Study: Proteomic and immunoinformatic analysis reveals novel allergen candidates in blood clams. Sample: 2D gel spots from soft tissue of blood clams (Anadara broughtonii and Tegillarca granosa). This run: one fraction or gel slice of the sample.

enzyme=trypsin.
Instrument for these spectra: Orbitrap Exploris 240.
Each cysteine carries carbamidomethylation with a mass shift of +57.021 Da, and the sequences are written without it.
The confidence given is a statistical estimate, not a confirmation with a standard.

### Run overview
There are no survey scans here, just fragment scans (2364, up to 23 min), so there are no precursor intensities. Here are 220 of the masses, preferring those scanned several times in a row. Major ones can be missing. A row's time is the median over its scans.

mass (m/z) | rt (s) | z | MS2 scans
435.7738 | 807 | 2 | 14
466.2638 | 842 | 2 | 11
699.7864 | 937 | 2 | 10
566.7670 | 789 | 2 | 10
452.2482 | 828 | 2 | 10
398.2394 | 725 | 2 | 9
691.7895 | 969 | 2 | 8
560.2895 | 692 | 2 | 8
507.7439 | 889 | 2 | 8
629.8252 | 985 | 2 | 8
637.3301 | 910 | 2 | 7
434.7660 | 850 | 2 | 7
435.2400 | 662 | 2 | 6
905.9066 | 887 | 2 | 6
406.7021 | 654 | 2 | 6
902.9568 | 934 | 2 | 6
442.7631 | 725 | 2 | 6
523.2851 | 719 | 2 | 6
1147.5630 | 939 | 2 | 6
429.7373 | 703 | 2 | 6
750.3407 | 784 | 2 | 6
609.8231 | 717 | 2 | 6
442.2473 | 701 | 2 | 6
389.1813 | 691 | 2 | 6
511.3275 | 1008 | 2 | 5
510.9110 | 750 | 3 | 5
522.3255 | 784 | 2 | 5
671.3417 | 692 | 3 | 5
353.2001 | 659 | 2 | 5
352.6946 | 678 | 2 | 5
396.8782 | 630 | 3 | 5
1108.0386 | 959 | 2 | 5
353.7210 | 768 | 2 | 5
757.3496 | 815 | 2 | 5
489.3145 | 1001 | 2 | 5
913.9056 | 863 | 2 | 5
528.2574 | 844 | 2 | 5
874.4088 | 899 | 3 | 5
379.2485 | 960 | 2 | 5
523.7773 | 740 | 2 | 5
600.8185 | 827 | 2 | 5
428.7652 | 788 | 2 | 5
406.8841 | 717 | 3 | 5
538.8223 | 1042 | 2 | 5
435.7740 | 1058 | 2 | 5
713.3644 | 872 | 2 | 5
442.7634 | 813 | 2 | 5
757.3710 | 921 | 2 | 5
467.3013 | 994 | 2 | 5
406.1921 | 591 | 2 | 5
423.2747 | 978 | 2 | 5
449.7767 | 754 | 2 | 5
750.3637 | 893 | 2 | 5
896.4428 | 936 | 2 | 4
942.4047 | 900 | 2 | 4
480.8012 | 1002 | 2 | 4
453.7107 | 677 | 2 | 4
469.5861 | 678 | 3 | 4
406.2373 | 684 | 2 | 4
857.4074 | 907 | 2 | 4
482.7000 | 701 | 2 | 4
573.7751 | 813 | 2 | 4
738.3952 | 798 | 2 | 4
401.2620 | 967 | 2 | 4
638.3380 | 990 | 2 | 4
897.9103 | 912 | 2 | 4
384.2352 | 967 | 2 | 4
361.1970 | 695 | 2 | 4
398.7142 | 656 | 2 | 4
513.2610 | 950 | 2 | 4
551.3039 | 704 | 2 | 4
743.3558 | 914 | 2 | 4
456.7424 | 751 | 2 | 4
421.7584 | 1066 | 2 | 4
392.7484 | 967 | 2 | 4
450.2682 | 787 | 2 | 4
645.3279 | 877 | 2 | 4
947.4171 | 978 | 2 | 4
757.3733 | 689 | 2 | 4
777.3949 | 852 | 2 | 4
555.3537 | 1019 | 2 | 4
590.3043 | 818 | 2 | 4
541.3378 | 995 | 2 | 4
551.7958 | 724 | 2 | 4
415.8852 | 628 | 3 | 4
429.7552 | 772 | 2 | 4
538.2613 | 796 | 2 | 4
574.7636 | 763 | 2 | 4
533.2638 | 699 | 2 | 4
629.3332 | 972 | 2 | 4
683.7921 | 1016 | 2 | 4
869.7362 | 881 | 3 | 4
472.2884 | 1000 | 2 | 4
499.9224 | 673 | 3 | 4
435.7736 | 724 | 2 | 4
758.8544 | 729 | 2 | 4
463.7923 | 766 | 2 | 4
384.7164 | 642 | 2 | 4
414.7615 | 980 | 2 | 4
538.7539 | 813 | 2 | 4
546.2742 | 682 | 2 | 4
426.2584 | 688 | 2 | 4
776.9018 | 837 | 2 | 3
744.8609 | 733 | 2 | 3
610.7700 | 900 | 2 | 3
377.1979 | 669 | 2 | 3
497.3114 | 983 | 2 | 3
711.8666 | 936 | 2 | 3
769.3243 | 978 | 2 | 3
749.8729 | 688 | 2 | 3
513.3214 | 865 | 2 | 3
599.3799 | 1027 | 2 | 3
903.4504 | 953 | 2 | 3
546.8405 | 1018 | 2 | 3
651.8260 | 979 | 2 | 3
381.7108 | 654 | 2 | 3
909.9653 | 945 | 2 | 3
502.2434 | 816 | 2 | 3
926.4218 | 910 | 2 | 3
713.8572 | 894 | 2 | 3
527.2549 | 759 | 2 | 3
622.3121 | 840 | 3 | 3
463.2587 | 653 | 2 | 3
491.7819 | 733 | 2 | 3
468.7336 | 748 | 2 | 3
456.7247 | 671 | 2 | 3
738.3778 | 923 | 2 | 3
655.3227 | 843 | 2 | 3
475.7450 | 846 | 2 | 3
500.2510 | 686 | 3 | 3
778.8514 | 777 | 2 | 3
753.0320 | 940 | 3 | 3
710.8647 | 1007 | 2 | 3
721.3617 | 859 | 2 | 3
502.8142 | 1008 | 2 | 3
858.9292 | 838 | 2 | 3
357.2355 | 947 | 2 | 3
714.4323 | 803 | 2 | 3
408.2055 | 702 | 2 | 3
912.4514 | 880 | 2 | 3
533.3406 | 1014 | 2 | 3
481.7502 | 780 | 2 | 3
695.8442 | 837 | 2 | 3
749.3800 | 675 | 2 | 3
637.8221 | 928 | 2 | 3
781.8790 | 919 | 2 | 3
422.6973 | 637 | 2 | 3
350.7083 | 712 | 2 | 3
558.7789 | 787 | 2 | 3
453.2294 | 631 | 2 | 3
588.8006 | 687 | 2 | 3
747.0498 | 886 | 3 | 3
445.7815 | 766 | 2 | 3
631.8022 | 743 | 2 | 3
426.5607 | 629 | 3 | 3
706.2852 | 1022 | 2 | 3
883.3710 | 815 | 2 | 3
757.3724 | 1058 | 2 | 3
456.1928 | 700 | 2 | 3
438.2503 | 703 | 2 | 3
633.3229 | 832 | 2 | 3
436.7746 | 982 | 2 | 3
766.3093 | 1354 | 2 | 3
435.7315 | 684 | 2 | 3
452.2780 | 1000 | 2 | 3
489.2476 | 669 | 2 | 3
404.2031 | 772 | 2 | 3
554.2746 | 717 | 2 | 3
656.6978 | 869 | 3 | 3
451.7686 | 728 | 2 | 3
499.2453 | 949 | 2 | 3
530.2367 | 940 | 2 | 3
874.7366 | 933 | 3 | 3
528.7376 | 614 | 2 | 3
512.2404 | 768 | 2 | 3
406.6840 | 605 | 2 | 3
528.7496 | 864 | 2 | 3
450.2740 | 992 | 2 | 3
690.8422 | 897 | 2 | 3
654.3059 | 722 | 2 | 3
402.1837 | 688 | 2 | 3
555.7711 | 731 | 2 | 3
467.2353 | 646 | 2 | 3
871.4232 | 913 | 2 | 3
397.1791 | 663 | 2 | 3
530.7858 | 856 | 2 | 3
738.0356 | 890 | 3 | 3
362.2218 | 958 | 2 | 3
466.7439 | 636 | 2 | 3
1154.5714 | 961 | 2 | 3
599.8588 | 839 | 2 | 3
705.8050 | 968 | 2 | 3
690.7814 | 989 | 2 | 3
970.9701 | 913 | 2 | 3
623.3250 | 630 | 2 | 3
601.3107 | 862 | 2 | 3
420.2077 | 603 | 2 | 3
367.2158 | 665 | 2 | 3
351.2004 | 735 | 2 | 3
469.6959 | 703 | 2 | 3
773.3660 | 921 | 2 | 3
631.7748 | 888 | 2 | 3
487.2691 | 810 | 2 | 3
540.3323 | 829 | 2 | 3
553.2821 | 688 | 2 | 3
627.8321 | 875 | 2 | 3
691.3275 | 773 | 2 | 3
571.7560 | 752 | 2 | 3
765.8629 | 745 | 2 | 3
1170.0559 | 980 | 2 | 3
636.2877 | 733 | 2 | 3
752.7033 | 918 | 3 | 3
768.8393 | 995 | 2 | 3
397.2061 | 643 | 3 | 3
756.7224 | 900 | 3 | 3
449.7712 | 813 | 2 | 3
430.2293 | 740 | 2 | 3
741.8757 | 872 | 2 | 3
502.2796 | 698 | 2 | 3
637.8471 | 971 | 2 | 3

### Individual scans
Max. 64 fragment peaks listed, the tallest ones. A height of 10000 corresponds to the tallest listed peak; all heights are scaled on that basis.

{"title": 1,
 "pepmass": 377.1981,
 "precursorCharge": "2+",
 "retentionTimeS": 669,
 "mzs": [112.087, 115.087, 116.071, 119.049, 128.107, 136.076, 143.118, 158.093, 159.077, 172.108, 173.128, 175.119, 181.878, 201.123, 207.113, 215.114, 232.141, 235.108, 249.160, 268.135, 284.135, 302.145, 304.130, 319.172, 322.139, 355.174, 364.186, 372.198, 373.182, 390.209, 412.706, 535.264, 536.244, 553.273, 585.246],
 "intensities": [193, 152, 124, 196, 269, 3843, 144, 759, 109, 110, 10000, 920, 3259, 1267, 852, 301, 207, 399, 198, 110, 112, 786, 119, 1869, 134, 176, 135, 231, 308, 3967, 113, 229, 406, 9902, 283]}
Interpretation: SLYASGR [firm]
Peak labels:
y1	175.119
y2	232.141
y3	319.172
y4	390.209
y5	553.273
b2	201.123
b3	364.186
y1-NH3	158.093
y2-NH3	215.114
y3-NH3	302.145
y4-H2O	372.198
y4-NH3	373.182
y5-H2O	535.264
y5-NH3	536.244
y5-H2O^2	268.135
a2	173.128
internal AS	159.077
internal YA-CO	207.113
internal YA	235.108
internal YAS-H2O	304.130
internal YAS	322.139
immonium R-NH3	112.087
immonium Y	136.076

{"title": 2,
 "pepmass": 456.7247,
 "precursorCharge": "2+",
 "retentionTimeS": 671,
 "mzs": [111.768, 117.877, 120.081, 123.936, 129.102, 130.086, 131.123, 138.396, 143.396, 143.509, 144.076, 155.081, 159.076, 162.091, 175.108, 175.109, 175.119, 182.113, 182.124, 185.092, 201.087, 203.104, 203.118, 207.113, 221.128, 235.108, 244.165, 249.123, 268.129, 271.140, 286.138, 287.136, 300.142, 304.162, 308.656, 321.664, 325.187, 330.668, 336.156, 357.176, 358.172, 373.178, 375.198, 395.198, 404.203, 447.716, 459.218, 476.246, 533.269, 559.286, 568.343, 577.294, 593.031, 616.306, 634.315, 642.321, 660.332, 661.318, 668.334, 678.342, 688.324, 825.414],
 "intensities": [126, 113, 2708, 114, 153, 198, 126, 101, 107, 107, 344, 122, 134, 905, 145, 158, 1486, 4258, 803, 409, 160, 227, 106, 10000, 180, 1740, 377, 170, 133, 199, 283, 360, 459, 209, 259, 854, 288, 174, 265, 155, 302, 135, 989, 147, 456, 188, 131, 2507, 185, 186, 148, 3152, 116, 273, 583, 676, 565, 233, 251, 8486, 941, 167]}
Interpretation: SFTTTAER [firm]
Peak labels:
y1	175.119
y2	304.162
y3	375.198
y4	476.246
y5	577.294
y6	678.342
y7	825.414
b2	235.108
b3	336.156
y2-NH3	287.136
y3-NH3	358.172
y4-NH3	459.218
y5-H2O	559.286
y6-H2O	660.332
y6-NH3	661.318
y6-H2O^2	330.668
y7-H2O^2	404.203
a2	207.113
prec-H2O^2	447.716
internal TT-CO	175.108
internal TT-H2O	185.092
internal AE	201.087
internal TT	203.104
internal FT-CO	221.128
internal FT	249.123
immonium F	120.081

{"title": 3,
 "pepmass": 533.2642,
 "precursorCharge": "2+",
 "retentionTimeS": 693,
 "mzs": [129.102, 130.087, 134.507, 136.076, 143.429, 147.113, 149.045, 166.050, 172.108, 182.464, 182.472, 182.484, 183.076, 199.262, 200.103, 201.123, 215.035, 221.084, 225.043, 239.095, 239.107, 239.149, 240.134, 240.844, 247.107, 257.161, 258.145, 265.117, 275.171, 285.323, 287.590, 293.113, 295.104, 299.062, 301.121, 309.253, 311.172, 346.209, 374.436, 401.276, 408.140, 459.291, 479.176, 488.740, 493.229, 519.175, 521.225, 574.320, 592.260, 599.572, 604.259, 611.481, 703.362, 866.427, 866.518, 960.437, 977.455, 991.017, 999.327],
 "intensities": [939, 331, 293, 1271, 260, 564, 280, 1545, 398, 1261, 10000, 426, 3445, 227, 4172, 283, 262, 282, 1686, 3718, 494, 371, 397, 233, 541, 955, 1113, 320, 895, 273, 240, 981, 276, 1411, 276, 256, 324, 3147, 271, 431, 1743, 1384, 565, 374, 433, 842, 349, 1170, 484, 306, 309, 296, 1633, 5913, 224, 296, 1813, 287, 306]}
Interpretation: AQYEDIAQK [firm]
Peak labels:
y1	147.113
y2	275.171
y3	346.209
y4	459.291
y5	574.320
y6	703.362
y7	866.427
b2	200.103
y1-H2O	129.102
y1-NH3	130.087
y2-H2O	257.161
y2-NH3	258.145
y8-NH3	977.455
y8-H2O^2	488.740
b2-NH3	183.076
a2	172.108
internal YE-CO	265.117
internal YE	293.113
internal YED	408.140
internal YEDI	521.225
immonium Y	136.076

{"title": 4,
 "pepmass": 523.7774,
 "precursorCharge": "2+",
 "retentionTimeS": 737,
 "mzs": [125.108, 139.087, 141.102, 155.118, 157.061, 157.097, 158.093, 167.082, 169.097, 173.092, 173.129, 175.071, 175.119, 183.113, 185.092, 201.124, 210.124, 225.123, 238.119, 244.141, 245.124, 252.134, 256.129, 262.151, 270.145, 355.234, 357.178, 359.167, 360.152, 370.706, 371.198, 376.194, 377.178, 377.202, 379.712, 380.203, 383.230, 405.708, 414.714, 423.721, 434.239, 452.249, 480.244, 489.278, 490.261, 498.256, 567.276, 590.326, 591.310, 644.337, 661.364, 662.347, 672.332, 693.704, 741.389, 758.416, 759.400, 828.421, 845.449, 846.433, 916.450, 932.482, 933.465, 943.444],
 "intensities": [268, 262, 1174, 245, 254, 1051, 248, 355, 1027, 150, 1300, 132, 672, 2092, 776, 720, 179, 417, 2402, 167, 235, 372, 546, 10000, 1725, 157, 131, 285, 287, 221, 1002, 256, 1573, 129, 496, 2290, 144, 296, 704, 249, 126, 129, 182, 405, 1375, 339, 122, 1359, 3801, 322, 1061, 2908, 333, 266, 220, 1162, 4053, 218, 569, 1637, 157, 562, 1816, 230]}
Interpretation: LSSPATLN[Deamidated]SR [firm]
Peak labels:
y1	175.119
y2	262.151
y3	377.178
y4	490.261
y5	591.310
y6	662.347
y7	759.400
y7^2	380.203
y8	846.433
y8^2	423.721
y9	933.465
b2	201.124
y1-NH3	158.093
y2-H2O	244.141
y2-NH3	245.124
y3-H2O	359.167
y3-NH3	360.152
y6-H2O	644.337
y7-H2O	741.389
y7-H2O^2	371.198
y8-H2O	828.421
y8-H2O^2	414.714
b2-H2O	183.113
b3-H2O	270.145
a2	173.129
internal PA-CO	141.102
internal SS-H2O	157.061
internal SP-CO	157.097
internal SP-H2O	167.082
internal PA	169.097
internal AT	173.092
internal SS	175.071
internal SP	185.092
internal SPA-H2O	238.119
internal SPA	256.129
internal SPAT	357.178
internal PATL	383.230
internal PATLN[Deamidated]	498.256

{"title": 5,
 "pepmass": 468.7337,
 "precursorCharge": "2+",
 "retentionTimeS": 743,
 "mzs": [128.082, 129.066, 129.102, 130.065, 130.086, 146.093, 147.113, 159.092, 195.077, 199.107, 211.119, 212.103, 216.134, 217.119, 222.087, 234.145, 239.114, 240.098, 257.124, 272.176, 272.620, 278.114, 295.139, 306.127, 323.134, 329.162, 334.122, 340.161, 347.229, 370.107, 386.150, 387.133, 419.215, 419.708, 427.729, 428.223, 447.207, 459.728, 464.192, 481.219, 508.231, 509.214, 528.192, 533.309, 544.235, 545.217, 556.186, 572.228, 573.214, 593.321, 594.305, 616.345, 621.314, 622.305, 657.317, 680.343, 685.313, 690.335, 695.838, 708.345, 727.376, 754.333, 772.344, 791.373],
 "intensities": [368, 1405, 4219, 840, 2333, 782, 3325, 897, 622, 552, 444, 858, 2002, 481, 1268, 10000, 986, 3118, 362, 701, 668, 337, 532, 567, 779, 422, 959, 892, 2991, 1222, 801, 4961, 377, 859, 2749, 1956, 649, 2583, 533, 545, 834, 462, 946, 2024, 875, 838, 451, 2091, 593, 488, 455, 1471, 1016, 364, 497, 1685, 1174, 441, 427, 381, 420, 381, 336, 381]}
Interpretation: QQM[Oxidation]WISK [firm]
Peak labels:
y1	147.113
y2	234.145
y3	347.229
y4	533.309
y5	680.343
b2	257.124
y1-H2O	129.102
y1-NH3	130.086
y2-H2O	216.134
y2-NH3	217.119
y5-CH4SO	616.345
y6-NH3	791.373
b2-H2O	239.114
b2-NH3	240.098
b3-CH4SO	340.161
b3-H2O	386.150
b3-NH3	387.133
b4-H2O	572.228
b4-NH3	573.214
b5-H2O	685.313
b6-H2O	772.344
prec-H2O^2	459.728
internal M[Oxidation]W-CO	306.127
internal M[Oxidation]W	334.122
internal M[Oxidation]WI	447.207
immonium W	159.092

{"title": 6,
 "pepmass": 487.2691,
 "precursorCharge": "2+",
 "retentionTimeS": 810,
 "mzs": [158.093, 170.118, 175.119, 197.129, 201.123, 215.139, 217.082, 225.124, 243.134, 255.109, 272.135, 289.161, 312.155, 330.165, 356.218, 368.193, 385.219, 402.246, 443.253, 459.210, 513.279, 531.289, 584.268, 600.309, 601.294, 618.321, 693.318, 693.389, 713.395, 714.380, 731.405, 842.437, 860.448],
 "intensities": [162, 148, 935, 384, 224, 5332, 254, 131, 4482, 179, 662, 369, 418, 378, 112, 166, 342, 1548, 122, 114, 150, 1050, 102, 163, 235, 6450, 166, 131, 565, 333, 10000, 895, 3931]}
Interpretation: IEISELNR [firm]
Peak labels:
y1	175.119
y2	289.161
y3	402.246
y4	531.289
y5	618.321
y6	731.405
y7	860.448
b2	243.134
b3	356.218
b4	443.253
y1-NH3	158.093
y2-NH3	272.135
y3-NH3	385.219
y4-H2O	513.279
y5-H2O	600.309
y5-NH3	601.294
y6-H2O	713.395
y6-NH3	714.380
y7-H2O	842.437
b2-H2O	225.124
a2	215.139
internal IS	201.123
internal SE	217.082
internal EIS-H2O	312.155
internal EIS	330.165
internal EISE	459.210

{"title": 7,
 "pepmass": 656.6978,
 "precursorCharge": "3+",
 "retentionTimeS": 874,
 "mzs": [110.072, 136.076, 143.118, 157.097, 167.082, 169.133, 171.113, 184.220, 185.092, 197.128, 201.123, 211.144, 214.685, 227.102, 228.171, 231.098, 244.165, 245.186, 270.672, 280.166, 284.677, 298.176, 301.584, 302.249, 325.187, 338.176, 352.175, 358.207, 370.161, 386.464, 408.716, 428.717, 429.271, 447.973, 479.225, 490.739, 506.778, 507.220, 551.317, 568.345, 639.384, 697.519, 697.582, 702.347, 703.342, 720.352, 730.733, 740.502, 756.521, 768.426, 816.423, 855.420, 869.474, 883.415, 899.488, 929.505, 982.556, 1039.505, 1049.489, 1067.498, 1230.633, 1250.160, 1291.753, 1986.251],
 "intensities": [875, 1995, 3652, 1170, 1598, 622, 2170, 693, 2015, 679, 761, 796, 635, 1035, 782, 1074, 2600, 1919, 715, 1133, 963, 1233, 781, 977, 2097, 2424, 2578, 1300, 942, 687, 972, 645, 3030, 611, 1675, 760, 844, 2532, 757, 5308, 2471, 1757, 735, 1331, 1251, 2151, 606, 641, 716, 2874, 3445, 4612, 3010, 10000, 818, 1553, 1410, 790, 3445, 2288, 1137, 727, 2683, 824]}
Interpretation: VAPEEHPILLTEAPLNPK [good]
Peak labels:
y2	244.165
y3	358.207
y5	568.345
y5^2	284.677
y6	639.384
y7	768.426
y8	869.474
y9	982.556
y16^2	899.488
b2	171.113
y5-NH3	551.317
a2	143.118
internal PLN	325.187
internal PEEHPI	703.342
immonium H	110.072

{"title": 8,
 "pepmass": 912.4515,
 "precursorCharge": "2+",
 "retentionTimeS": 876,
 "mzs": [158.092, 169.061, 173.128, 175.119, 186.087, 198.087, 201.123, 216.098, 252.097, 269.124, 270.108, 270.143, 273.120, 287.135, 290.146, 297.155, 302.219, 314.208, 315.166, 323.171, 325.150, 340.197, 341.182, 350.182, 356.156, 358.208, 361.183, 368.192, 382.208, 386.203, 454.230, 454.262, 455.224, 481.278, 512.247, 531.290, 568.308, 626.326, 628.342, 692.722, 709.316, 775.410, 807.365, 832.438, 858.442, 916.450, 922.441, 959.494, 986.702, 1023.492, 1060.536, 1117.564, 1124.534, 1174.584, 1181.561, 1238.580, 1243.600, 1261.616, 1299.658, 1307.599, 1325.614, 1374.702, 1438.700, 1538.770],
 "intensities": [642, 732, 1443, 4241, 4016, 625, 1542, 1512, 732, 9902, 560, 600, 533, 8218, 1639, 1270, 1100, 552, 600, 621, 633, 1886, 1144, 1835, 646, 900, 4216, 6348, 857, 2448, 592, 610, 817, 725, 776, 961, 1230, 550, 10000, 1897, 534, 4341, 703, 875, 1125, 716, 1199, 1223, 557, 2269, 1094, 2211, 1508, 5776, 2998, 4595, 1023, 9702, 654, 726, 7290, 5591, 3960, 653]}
Interpretation: ANTVLSGGTTM[Oxidation]FPGIADR [firm]
Peak labels:
y1	175.119
y2	290.146
y3	361.183
y5	531.290
y6	628.342
y7	775.410
y8	922.441
y9	1023.492
y9^2	512.247
y10	1124.534
y11	1181.561
y12	1238.580
y13	1325.614
y14	1438.700
b2	186.087
b3	287.135
b4	386.203
y2-NH3	273.120
y8-CH4SO	858.442
y9-CH4SO	959.494
y10-CH4SO	1060.536
y11-CH4SO	1117.564
y12-CH4SO	1174.584
y13-CH4SO	1261.616
y13-H2O	1307.599
y14-CH4SO	1374.702
b2-NH3	169.061
b3-H2O	269.124
b3-NH3	270.108
b4-H2O	368.192
b5-H2O	481.278
b6-H2O	568.308
a2	158.092
a4	358.208
internal TV-CO	173.128
internal NT-H2O	198.087
internal TV	201.123
internal NT	216.098
internal NTV-H2O	297.155
internal TVL	314.208
internal NTV	315.166
internal PGIAD	454.230

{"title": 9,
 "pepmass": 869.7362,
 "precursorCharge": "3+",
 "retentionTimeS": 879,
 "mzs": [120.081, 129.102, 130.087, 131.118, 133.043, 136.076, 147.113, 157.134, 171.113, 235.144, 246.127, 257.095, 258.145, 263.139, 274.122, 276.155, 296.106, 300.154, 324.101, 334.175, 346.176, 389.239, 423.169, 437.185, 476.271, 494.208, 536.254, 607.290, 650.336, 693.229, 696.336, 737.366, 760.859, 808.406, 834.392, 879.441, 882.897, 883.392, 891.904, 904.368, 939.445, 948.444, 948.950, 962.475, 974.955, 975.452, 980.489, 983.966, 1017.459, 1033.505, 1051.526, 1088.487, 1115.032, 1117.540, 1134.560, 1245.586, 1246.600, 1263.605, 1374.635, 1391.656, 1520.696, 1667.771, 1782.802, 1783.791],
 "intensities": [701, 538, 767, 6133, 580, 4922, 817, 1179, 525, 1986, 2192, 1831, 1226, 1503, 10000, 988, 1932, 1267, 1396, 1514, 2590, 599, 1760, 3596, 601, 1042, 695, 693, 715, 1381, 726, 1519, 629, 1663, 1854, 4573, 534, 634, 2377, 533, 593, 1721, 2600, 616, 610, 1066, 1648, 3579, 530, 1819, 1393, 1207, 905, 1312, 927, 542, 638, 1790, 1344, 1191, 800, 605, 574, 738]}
Interpretation: LCYVALDFEQEMQTAASSSSLEK [firm]
Peak labels:
y1	147.113
y2	276.155
y3	389.239
y4	476.271
y6	650.336
y7	737.366
y8	808.406
y9	879.441
y10	980.489
b2	274.122
b3	437.185
b4	536.254
b5	607.290
y1-H2O	129.102
y1-NH3	130.087
y2-H2O	258.145
y10-H2O	962.475
a2	246.127
internal ALD	300.154
internal YVA	334.175
internal CYV	423.169
internal CYVA	494.208
immonium F	120.081
immonium C(cam)	133.043
immonium Y	136.076

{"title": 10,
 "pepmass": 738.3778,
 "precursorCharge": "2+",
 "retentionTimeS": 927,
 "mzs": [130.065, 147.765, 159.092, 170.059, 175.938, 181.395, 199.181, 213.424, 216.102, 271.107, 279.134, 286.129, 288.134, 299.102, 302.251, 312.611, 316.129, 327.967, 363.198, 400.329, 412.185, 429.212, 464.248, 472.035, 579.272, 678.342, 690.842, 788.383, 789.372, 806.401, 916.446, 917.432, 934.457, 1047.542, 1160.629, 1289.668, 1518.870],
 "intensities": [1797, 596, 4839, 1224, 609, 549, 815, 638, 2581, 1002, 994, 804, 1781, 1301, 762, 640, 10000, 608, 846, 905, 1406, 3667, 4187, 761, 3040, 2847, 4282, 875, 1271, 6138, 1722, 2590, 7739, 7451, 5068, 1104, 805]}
Interpretation: WELLQQVDTSTR [firm]
Peak labels:
y3	363.198
y4	464.248
y5	579.272
y6	678.342
y7	806.401
y8	934.457
y9	1047.542
y10	1160.629
y11	1289.668
b2	316.129
b3	429.212
y7-H2O	788.383
y7-NH3	789.372
y8-H2O	916.446
y8-NH3	917.432
a2	288.134
immonium W	159.092

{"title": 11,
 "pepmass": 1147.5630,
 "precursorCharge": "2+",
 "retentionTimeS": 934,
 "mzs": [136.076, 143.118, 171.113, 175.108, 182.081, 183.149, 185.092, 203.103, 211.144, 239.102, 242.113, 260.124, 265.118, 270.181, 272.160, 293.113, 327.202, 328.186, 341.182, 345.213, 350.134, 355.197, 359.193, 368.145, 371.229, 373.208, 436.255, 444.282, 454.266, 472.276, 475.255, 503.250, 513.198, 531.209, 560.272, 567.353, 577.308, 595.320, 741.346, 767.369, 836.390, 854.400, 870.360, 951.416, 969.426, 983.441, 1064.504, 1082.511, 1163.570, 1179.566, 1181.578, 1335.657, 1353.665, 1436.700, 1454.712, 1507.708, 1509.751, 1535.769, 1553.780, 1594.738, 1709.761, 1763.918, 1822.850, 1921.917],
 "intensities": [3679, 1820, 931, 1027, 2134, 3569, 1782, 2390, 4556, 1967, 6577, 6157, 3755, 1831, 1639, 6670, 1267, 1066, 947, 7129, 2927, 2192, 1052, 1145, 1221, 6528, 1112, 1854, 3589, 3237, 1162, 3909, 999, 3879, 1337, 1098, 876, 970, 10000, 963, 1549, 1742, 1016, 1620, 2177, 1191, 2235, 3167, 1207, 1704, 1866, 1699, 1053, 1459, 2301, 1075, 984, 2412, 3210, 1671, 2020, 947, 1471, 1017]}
Interpretation: TTGIVLDSGDGVTHTVPIYEGY [firm]
Peak labels:
y1	182.081
y2	239.102
y3	368.145
y4	531.209
y6	741.346
y10	1179.566
y12	1335.657
y14	1507.708
y15	1594.738
y16	1709.761
y17	1822.850
y18	1921.917
b2	203.103
b3	260.124
b4	373.208
b5	472.276
b14	1353.665
b15	1454.712
b16	1553.780
b18	1763.918
y3-H2O	350.134
y4-H2O	513.198
b2-H2O	185.092
b3-H2O	242.113
b4-H2O	355.197
b5-H2O	454.266
b6-H2O	567.353
b15-H2O	1436.700
b16-H2O	1535.769
a2	175.108
a4	345.213
a5	444.282
internal GI-CO	143.118
internal GI	171.113
internal PI-CO	183.149
internal PI	211.144
internal YE-CO	265.118
internal GIV	270.181
internal TGI	272.160
internal YE	293.113
internal VLD	328.186
internal TGIV	371.229
internal PIYE	503.250
internal PIYEG	560.272
immonium Y	136.076

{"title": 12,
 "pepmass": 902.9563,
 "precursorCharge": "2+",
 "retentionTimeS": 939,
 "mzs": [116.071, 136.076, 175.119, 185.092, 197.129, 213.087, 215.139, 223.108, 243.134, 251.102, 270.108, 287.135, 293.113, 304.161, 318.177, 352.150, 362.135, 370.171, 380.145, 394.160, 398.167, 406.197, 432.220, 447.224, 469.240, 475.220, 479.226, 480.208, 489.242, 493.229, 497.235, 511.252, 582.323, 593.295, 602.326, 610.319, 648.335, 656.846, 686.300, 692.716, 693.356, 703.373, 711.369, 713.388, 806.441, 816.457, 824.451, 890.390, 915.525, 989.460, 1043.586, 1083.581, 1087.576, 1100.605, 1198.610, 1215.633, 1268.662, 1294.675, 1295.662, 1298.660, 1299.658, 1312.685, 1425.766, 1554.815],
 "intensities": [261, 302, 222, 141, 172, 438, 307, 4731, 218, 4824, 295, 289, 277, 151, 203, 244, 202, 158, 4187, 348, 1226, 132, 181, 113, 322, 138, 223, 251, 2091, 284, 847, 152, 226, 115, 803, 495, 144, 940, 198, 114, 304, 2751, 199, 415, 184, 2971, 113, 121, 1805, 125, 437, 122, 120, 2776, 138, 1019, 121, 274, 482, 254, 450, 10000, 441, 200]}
Interpretation: SYELPDGQIITIGNER [firm]
Peak labels:
y1	175.119
y2	304.161
y8	915.525
y9	1043.586
y10	1100.605
y11	1215.633
y12	1312.685
y12^2	656.846
y13	1425.766
y13^2	713.388
y14	1554.815
b2	251.102
b3	380.145
b4	493.229
b8	890.390
y2-NH3	287.135
y10-NH3	1083.581
y11-NH3	1198.610
y12-H2O	1294.675
y12-NH3	1295.662
y12-NH3^2	648.335
b3-H2O	362.135
a2	223.108
a3	352.150
internal PD-CO	185.092
internal IT-H2O	197.129
internal PD	213.087
internal IT	215.139
internal EL	243.134
internal PDG	270.108
internal YE	293.113
internal PDGQ	398.167
internal YEL	406.197
internal PDGQI	511.252
immonium Y	136.076

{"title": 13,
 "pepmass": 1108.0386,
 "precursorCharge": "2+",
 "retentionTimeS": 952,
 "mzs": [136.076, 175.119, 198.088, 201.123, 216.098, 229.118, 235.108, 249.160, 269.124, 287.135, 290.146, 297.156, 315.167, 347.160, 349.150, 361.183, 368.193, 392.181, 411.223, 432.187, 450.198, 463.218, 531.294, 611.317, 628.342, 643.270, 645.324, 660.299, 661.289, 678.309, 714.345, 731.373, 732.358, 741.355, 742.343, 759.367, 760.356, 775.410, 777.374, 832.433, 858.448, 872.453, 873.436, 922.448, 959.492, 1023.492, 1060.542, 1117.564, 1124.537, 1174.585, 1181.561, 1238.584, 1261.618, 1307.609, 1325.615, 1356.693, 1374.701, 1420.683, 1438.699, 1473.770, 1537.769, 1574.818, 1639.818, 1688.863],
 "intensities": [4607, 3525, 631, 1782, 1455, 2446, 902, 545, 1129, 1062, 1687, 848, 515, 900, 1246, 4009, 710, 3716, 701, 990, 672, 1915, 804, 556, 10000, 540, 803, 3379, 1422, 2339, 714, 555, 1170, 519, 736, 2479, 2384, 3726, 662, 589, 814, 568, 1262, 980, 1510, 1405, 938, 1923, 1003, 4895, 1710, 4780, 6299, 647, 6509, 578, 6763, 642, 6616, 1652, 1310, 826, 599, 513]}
Compared with scan 8, the neutral mass is about 391.17 Da heavier. Shared peaks include scan 8's y7, y8, y9, y10, y11, y12, y13 and y14. Moved by the same mass: that scan's b3 to 678.309 (b6 here), b4 to 777.374 (b7 here).
Interpretation: DLYANTVLSGGTTM[Oxidation]FPGIADR [firm]
Peak labels:
y1	175.119
y2	290.146
y3	361.183
y6	628.342
y7	775.410
y8	922.448
y9	1023.492
y10	1124.537
y11	1181.561
y12	1238.584
y13	1325.615
y14	1438.699
y15	1537.769
b2	229.118
b3	392.181
b4	463.218
b6	678.309
b7	777.374
y6-NH3	611.317
y8-CH4SO	858.448
y9-CH4SO	959.492
y10-CH4SO	1060.542
y11-CH4SO	1117.564
y12-CH4SO	1174.585
y13-CH4SO	1261.618
y13-H2O	1307.609
y14-CH4SO	1374.701
y14-H2O	1420.683
y15-CH4SO	1473.770
y16-CH4SO	1574.818
y17-CH4SO	1688.863
b6-H2O	660.299
b6-NH3	661.289
b7-H2O	759.367
b7-NH3	760.356
b8-H2O	872.453
b8-NH3	873.436
a2	201.123
internal NT-H2O	198.088
internal NT	216.098
internal YA	235.108
internal ANT-H2O	269.124
internal ANT	287.135
internal NTV-H2O	297.156
internal NTV	315.167
internal YAN	349.150
internal YANT	450.198
immonium Y	136.076

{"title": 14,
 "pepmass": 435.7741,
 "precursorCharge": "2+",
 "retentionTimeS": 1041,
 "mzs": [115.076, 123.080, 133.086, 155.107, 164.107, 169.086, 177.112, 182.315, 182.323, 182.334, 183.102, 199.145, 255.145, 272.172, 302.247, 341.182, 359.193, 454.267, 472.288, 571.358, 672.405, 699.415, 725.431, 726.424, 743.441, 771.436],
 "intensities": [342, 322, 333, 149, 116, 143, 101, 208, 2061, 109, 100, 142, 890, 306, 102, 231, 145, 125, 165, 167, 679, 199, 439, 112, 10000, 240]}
Interpretation: [Dimethyl]-VATVSLPR [good]
Peak labels:
y2	272.172
y4	472.288
y5	571.358
y6	672.405
y7	743.441
b2	199.145
y2-NH3	255.145
y7-H2O	725.431
internal ATVS	359.193

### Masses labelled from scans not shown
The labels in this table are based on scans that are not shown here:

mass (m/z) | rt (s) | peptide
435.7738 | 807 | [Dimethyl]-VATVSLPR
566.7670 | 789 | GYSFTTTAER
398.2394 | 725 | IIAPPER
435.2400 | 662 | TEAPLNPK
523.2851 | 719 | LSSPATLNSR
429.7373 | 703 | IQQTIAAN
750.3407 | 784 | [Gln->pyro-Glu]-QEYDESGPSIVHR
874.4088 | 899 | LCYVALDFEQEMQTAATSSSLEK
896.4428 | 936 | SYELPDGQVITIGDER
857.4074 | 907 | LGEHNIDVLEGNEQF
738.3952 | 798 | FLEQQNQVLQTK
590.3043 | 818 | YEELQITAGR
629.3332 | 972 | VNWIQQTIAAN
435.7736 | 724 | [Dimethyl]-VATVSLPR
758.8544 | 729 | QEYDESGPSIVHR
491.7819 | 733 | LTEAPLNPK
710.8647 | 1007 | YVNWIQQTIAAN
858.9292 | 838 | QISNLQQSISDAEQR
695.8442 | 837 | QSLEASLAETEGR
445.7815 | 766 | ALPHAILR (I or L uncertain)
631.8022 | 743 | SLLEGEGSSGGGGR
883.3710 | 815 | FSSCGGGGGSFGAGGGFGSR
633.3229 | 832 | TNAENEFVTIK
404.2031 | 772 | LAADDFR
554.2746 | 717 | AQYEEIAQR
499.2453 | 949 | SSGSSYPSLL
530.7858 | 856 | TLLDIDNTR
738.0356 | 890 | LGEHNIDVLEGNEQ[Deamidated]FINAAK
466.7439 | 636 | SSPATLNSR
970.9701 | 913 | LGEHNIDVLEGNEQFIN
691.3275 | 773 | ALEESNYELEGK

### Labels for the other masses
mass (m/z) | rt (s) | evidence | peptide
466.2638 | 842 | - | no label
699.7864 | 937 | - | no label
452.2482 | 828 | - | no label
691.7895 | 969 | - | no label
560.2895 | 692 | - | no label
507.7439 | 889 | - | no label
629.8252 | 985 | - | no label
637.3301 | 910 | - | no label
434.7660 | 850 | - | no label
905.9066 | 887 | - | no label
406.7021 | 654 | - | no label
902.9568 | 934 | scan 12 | SYELPDGQIITIGNER
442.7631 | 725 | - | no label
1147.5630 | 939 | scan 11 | TTGIVLDSGDGVTHTVPIYEGY
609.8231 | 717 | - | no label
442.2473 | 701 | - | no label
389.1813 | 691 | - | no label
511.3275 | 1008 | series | probably an ethoxylated polymer, in a series 44.026 Da apart in neutral mass
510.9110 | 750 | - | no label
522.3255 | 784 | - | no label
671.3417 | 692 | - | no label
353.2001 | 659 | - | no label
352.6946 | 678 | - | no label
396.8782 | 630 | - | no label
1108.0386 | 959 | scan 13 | DLYANTVLSGGTTM[Oxidation]FPGIADR
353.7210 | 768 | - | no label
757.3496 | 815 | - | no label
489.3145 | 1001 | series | probably an ethoxylated polymer, in a series 44.026 Da apart in neutral mass
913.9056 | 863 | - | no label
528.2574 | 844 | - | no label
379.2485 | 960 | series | probably an ethoxylated polymer, in a series 44.026 Da apart in neutral mass
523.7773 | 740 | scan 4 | LSSPATLN[Deamidated]SR
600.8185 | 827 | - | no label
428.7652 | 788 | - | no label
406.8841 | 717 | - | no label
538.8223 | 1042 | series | probably an ethoxylated polymer, in a series 44.026 Da apart in neutral mass
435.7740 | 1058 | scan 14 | [Dimethyl]-VATVSLPR
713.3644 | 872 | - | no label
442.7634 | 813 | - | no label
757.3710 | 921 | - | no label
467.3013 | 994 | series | probably an ethoxylated polymer, in a series 44.026 Da apart in neutral mass
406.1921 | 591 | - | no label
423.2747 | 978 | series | probably an ethoxylated polymer, in a series 44.026 Da apart in neutral mass
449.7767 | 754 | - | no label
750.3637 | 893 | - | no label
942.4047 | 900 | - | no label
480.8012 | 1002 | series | probably an ethoxylated polymer, in a series 44.026 Da apart in neutral mass
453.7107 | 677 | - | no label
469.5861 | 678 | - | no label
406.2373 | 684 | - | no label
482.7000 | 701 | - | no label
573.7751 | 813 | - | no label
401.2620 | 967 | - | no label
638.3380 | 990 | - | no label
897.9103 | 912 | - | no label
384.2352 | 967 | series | probably an ethoxylated polymer, in a series 44.026 Da apart in neutral mass
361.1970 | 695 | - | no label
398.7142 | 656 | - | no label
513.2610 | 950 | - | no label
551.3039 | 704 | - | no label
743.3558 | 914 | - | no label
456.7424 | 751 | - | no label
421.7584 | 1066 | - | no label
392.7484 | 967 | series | probably an ethoxylated polymer, in a series 44.026 Da apart in neutral mass
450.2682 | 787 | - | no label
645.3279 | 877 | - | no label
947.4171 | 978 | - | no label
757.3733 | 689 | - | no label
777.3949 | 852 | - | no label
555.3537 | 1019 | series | probably an ethoxylated polymer, in a series 44.026 Da apart in neutral mass
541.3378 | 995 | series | probably an ethoxylated polymer, in a series 44.026 Da apart in neutral mass
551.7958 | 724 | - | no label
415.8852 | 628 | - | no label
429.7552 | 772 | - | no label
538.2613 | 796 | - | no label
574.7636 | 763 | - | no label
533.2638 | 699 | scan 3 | AQYEDIAQK
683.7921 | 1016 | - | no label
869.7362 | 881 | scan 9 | LCYVALDFEQEMQTAASSSSLEK
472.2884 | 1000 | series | probably an ethoxylated polymer, in a series 44.026 Da apart in neutral mass
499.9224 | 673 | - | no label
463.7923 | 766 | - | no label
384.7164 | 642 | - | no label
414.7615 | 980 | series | probably an ethoxylated polymer, in a series 44.026 Da apart in neutral mass
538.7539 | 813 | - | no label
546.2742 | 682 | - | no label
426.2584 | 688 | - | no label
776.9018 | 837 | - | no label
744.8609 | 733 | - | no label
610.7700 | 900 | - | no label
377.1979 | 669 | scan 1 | SLYASGR
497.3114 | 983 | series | probably an ethoxylated polymer, in a series 44.026 Da apart in neutral mass
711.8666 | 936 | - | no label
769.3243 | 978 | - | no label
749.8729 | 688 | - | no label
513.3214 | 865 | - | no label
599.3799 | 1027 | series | probably an ethoxylated polymer, in a series 44.026 Da apart in neutral mass
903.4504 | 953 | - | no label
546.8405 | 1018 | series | probably an ethoxylated polymer, in a series 44.026 Da apart in neutral mass
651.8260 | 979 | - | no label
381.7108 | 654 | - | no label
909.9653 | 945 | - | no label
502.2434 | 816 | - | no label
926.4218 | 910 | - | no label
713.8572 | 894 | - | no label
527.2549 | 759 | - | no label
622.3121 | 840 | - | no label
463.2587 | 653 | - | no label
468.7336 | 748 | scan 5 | QQM[Oxidation]WISK
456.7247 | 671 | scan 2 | SFTTTAER
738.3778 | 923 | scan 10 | WELLQQVDTSTR
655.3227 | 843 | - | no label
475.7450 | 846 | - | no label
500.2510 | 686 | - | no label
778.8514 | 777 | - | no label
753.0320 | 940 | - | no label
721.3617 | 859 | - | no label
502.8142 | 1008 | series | probably an ethoxylated polymer, in a series 44.026 Da apart in neutral mass
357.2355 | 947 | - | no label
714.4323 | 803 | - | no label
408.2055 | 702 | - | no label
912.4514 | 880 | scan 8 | ANTVLSGGTTM[Oxidation]FPGIADR
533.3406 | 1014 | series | probably an ethoxylated polymer, in a series 44.026 Da apart in neutral mass
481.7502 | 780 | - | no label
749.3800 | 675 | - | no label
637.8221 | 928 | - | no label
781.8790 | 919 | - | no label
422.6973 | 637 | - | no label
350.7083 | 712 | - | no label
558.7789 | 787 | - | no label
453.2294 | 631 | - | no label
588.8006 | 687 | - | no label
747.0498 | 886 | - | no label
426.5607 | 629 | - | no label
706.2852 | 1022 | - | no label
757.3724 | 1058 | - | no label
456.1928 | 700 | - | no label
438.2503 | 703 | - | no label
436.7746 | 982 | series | probably an ethoxylated polymer, in a series 44.026 Da apart in neutral mass
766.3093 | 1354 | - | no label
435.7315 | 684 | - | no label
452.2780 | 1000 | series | probably an ethoxylated polymer, in a series 44.026 Da apart in neutral mass
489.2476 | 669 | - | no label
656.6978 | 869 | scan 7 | VAPEEHPILLTEAPLNPK
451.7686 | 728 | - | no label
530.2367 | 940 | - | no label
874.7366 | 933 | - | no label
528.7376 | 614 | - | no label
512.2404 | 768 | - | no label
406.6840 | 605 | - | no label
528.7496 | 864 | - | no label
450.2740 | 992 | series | probably an ethoxylated polymer, in a series 44.026 Da apart in neutral mass
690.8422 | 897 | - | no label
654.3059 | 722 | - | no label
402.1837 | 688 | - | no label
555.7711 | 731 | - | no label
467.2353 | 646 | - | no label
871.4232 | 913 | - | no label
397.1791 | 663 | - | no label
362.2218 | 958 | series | probably an ethoxylated polymer, in a series 44.026 Da apart in neutral mass
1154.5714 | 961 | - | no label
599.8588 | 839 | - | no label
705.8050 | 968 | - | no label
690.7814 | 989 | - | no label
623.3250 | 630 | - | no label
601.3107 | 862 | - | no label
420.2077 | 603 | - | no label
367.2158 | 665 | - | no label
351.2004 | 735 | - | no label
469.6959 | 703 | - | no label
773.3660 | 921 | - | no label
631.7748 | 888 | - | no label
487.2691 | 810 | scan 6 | IEISELNR
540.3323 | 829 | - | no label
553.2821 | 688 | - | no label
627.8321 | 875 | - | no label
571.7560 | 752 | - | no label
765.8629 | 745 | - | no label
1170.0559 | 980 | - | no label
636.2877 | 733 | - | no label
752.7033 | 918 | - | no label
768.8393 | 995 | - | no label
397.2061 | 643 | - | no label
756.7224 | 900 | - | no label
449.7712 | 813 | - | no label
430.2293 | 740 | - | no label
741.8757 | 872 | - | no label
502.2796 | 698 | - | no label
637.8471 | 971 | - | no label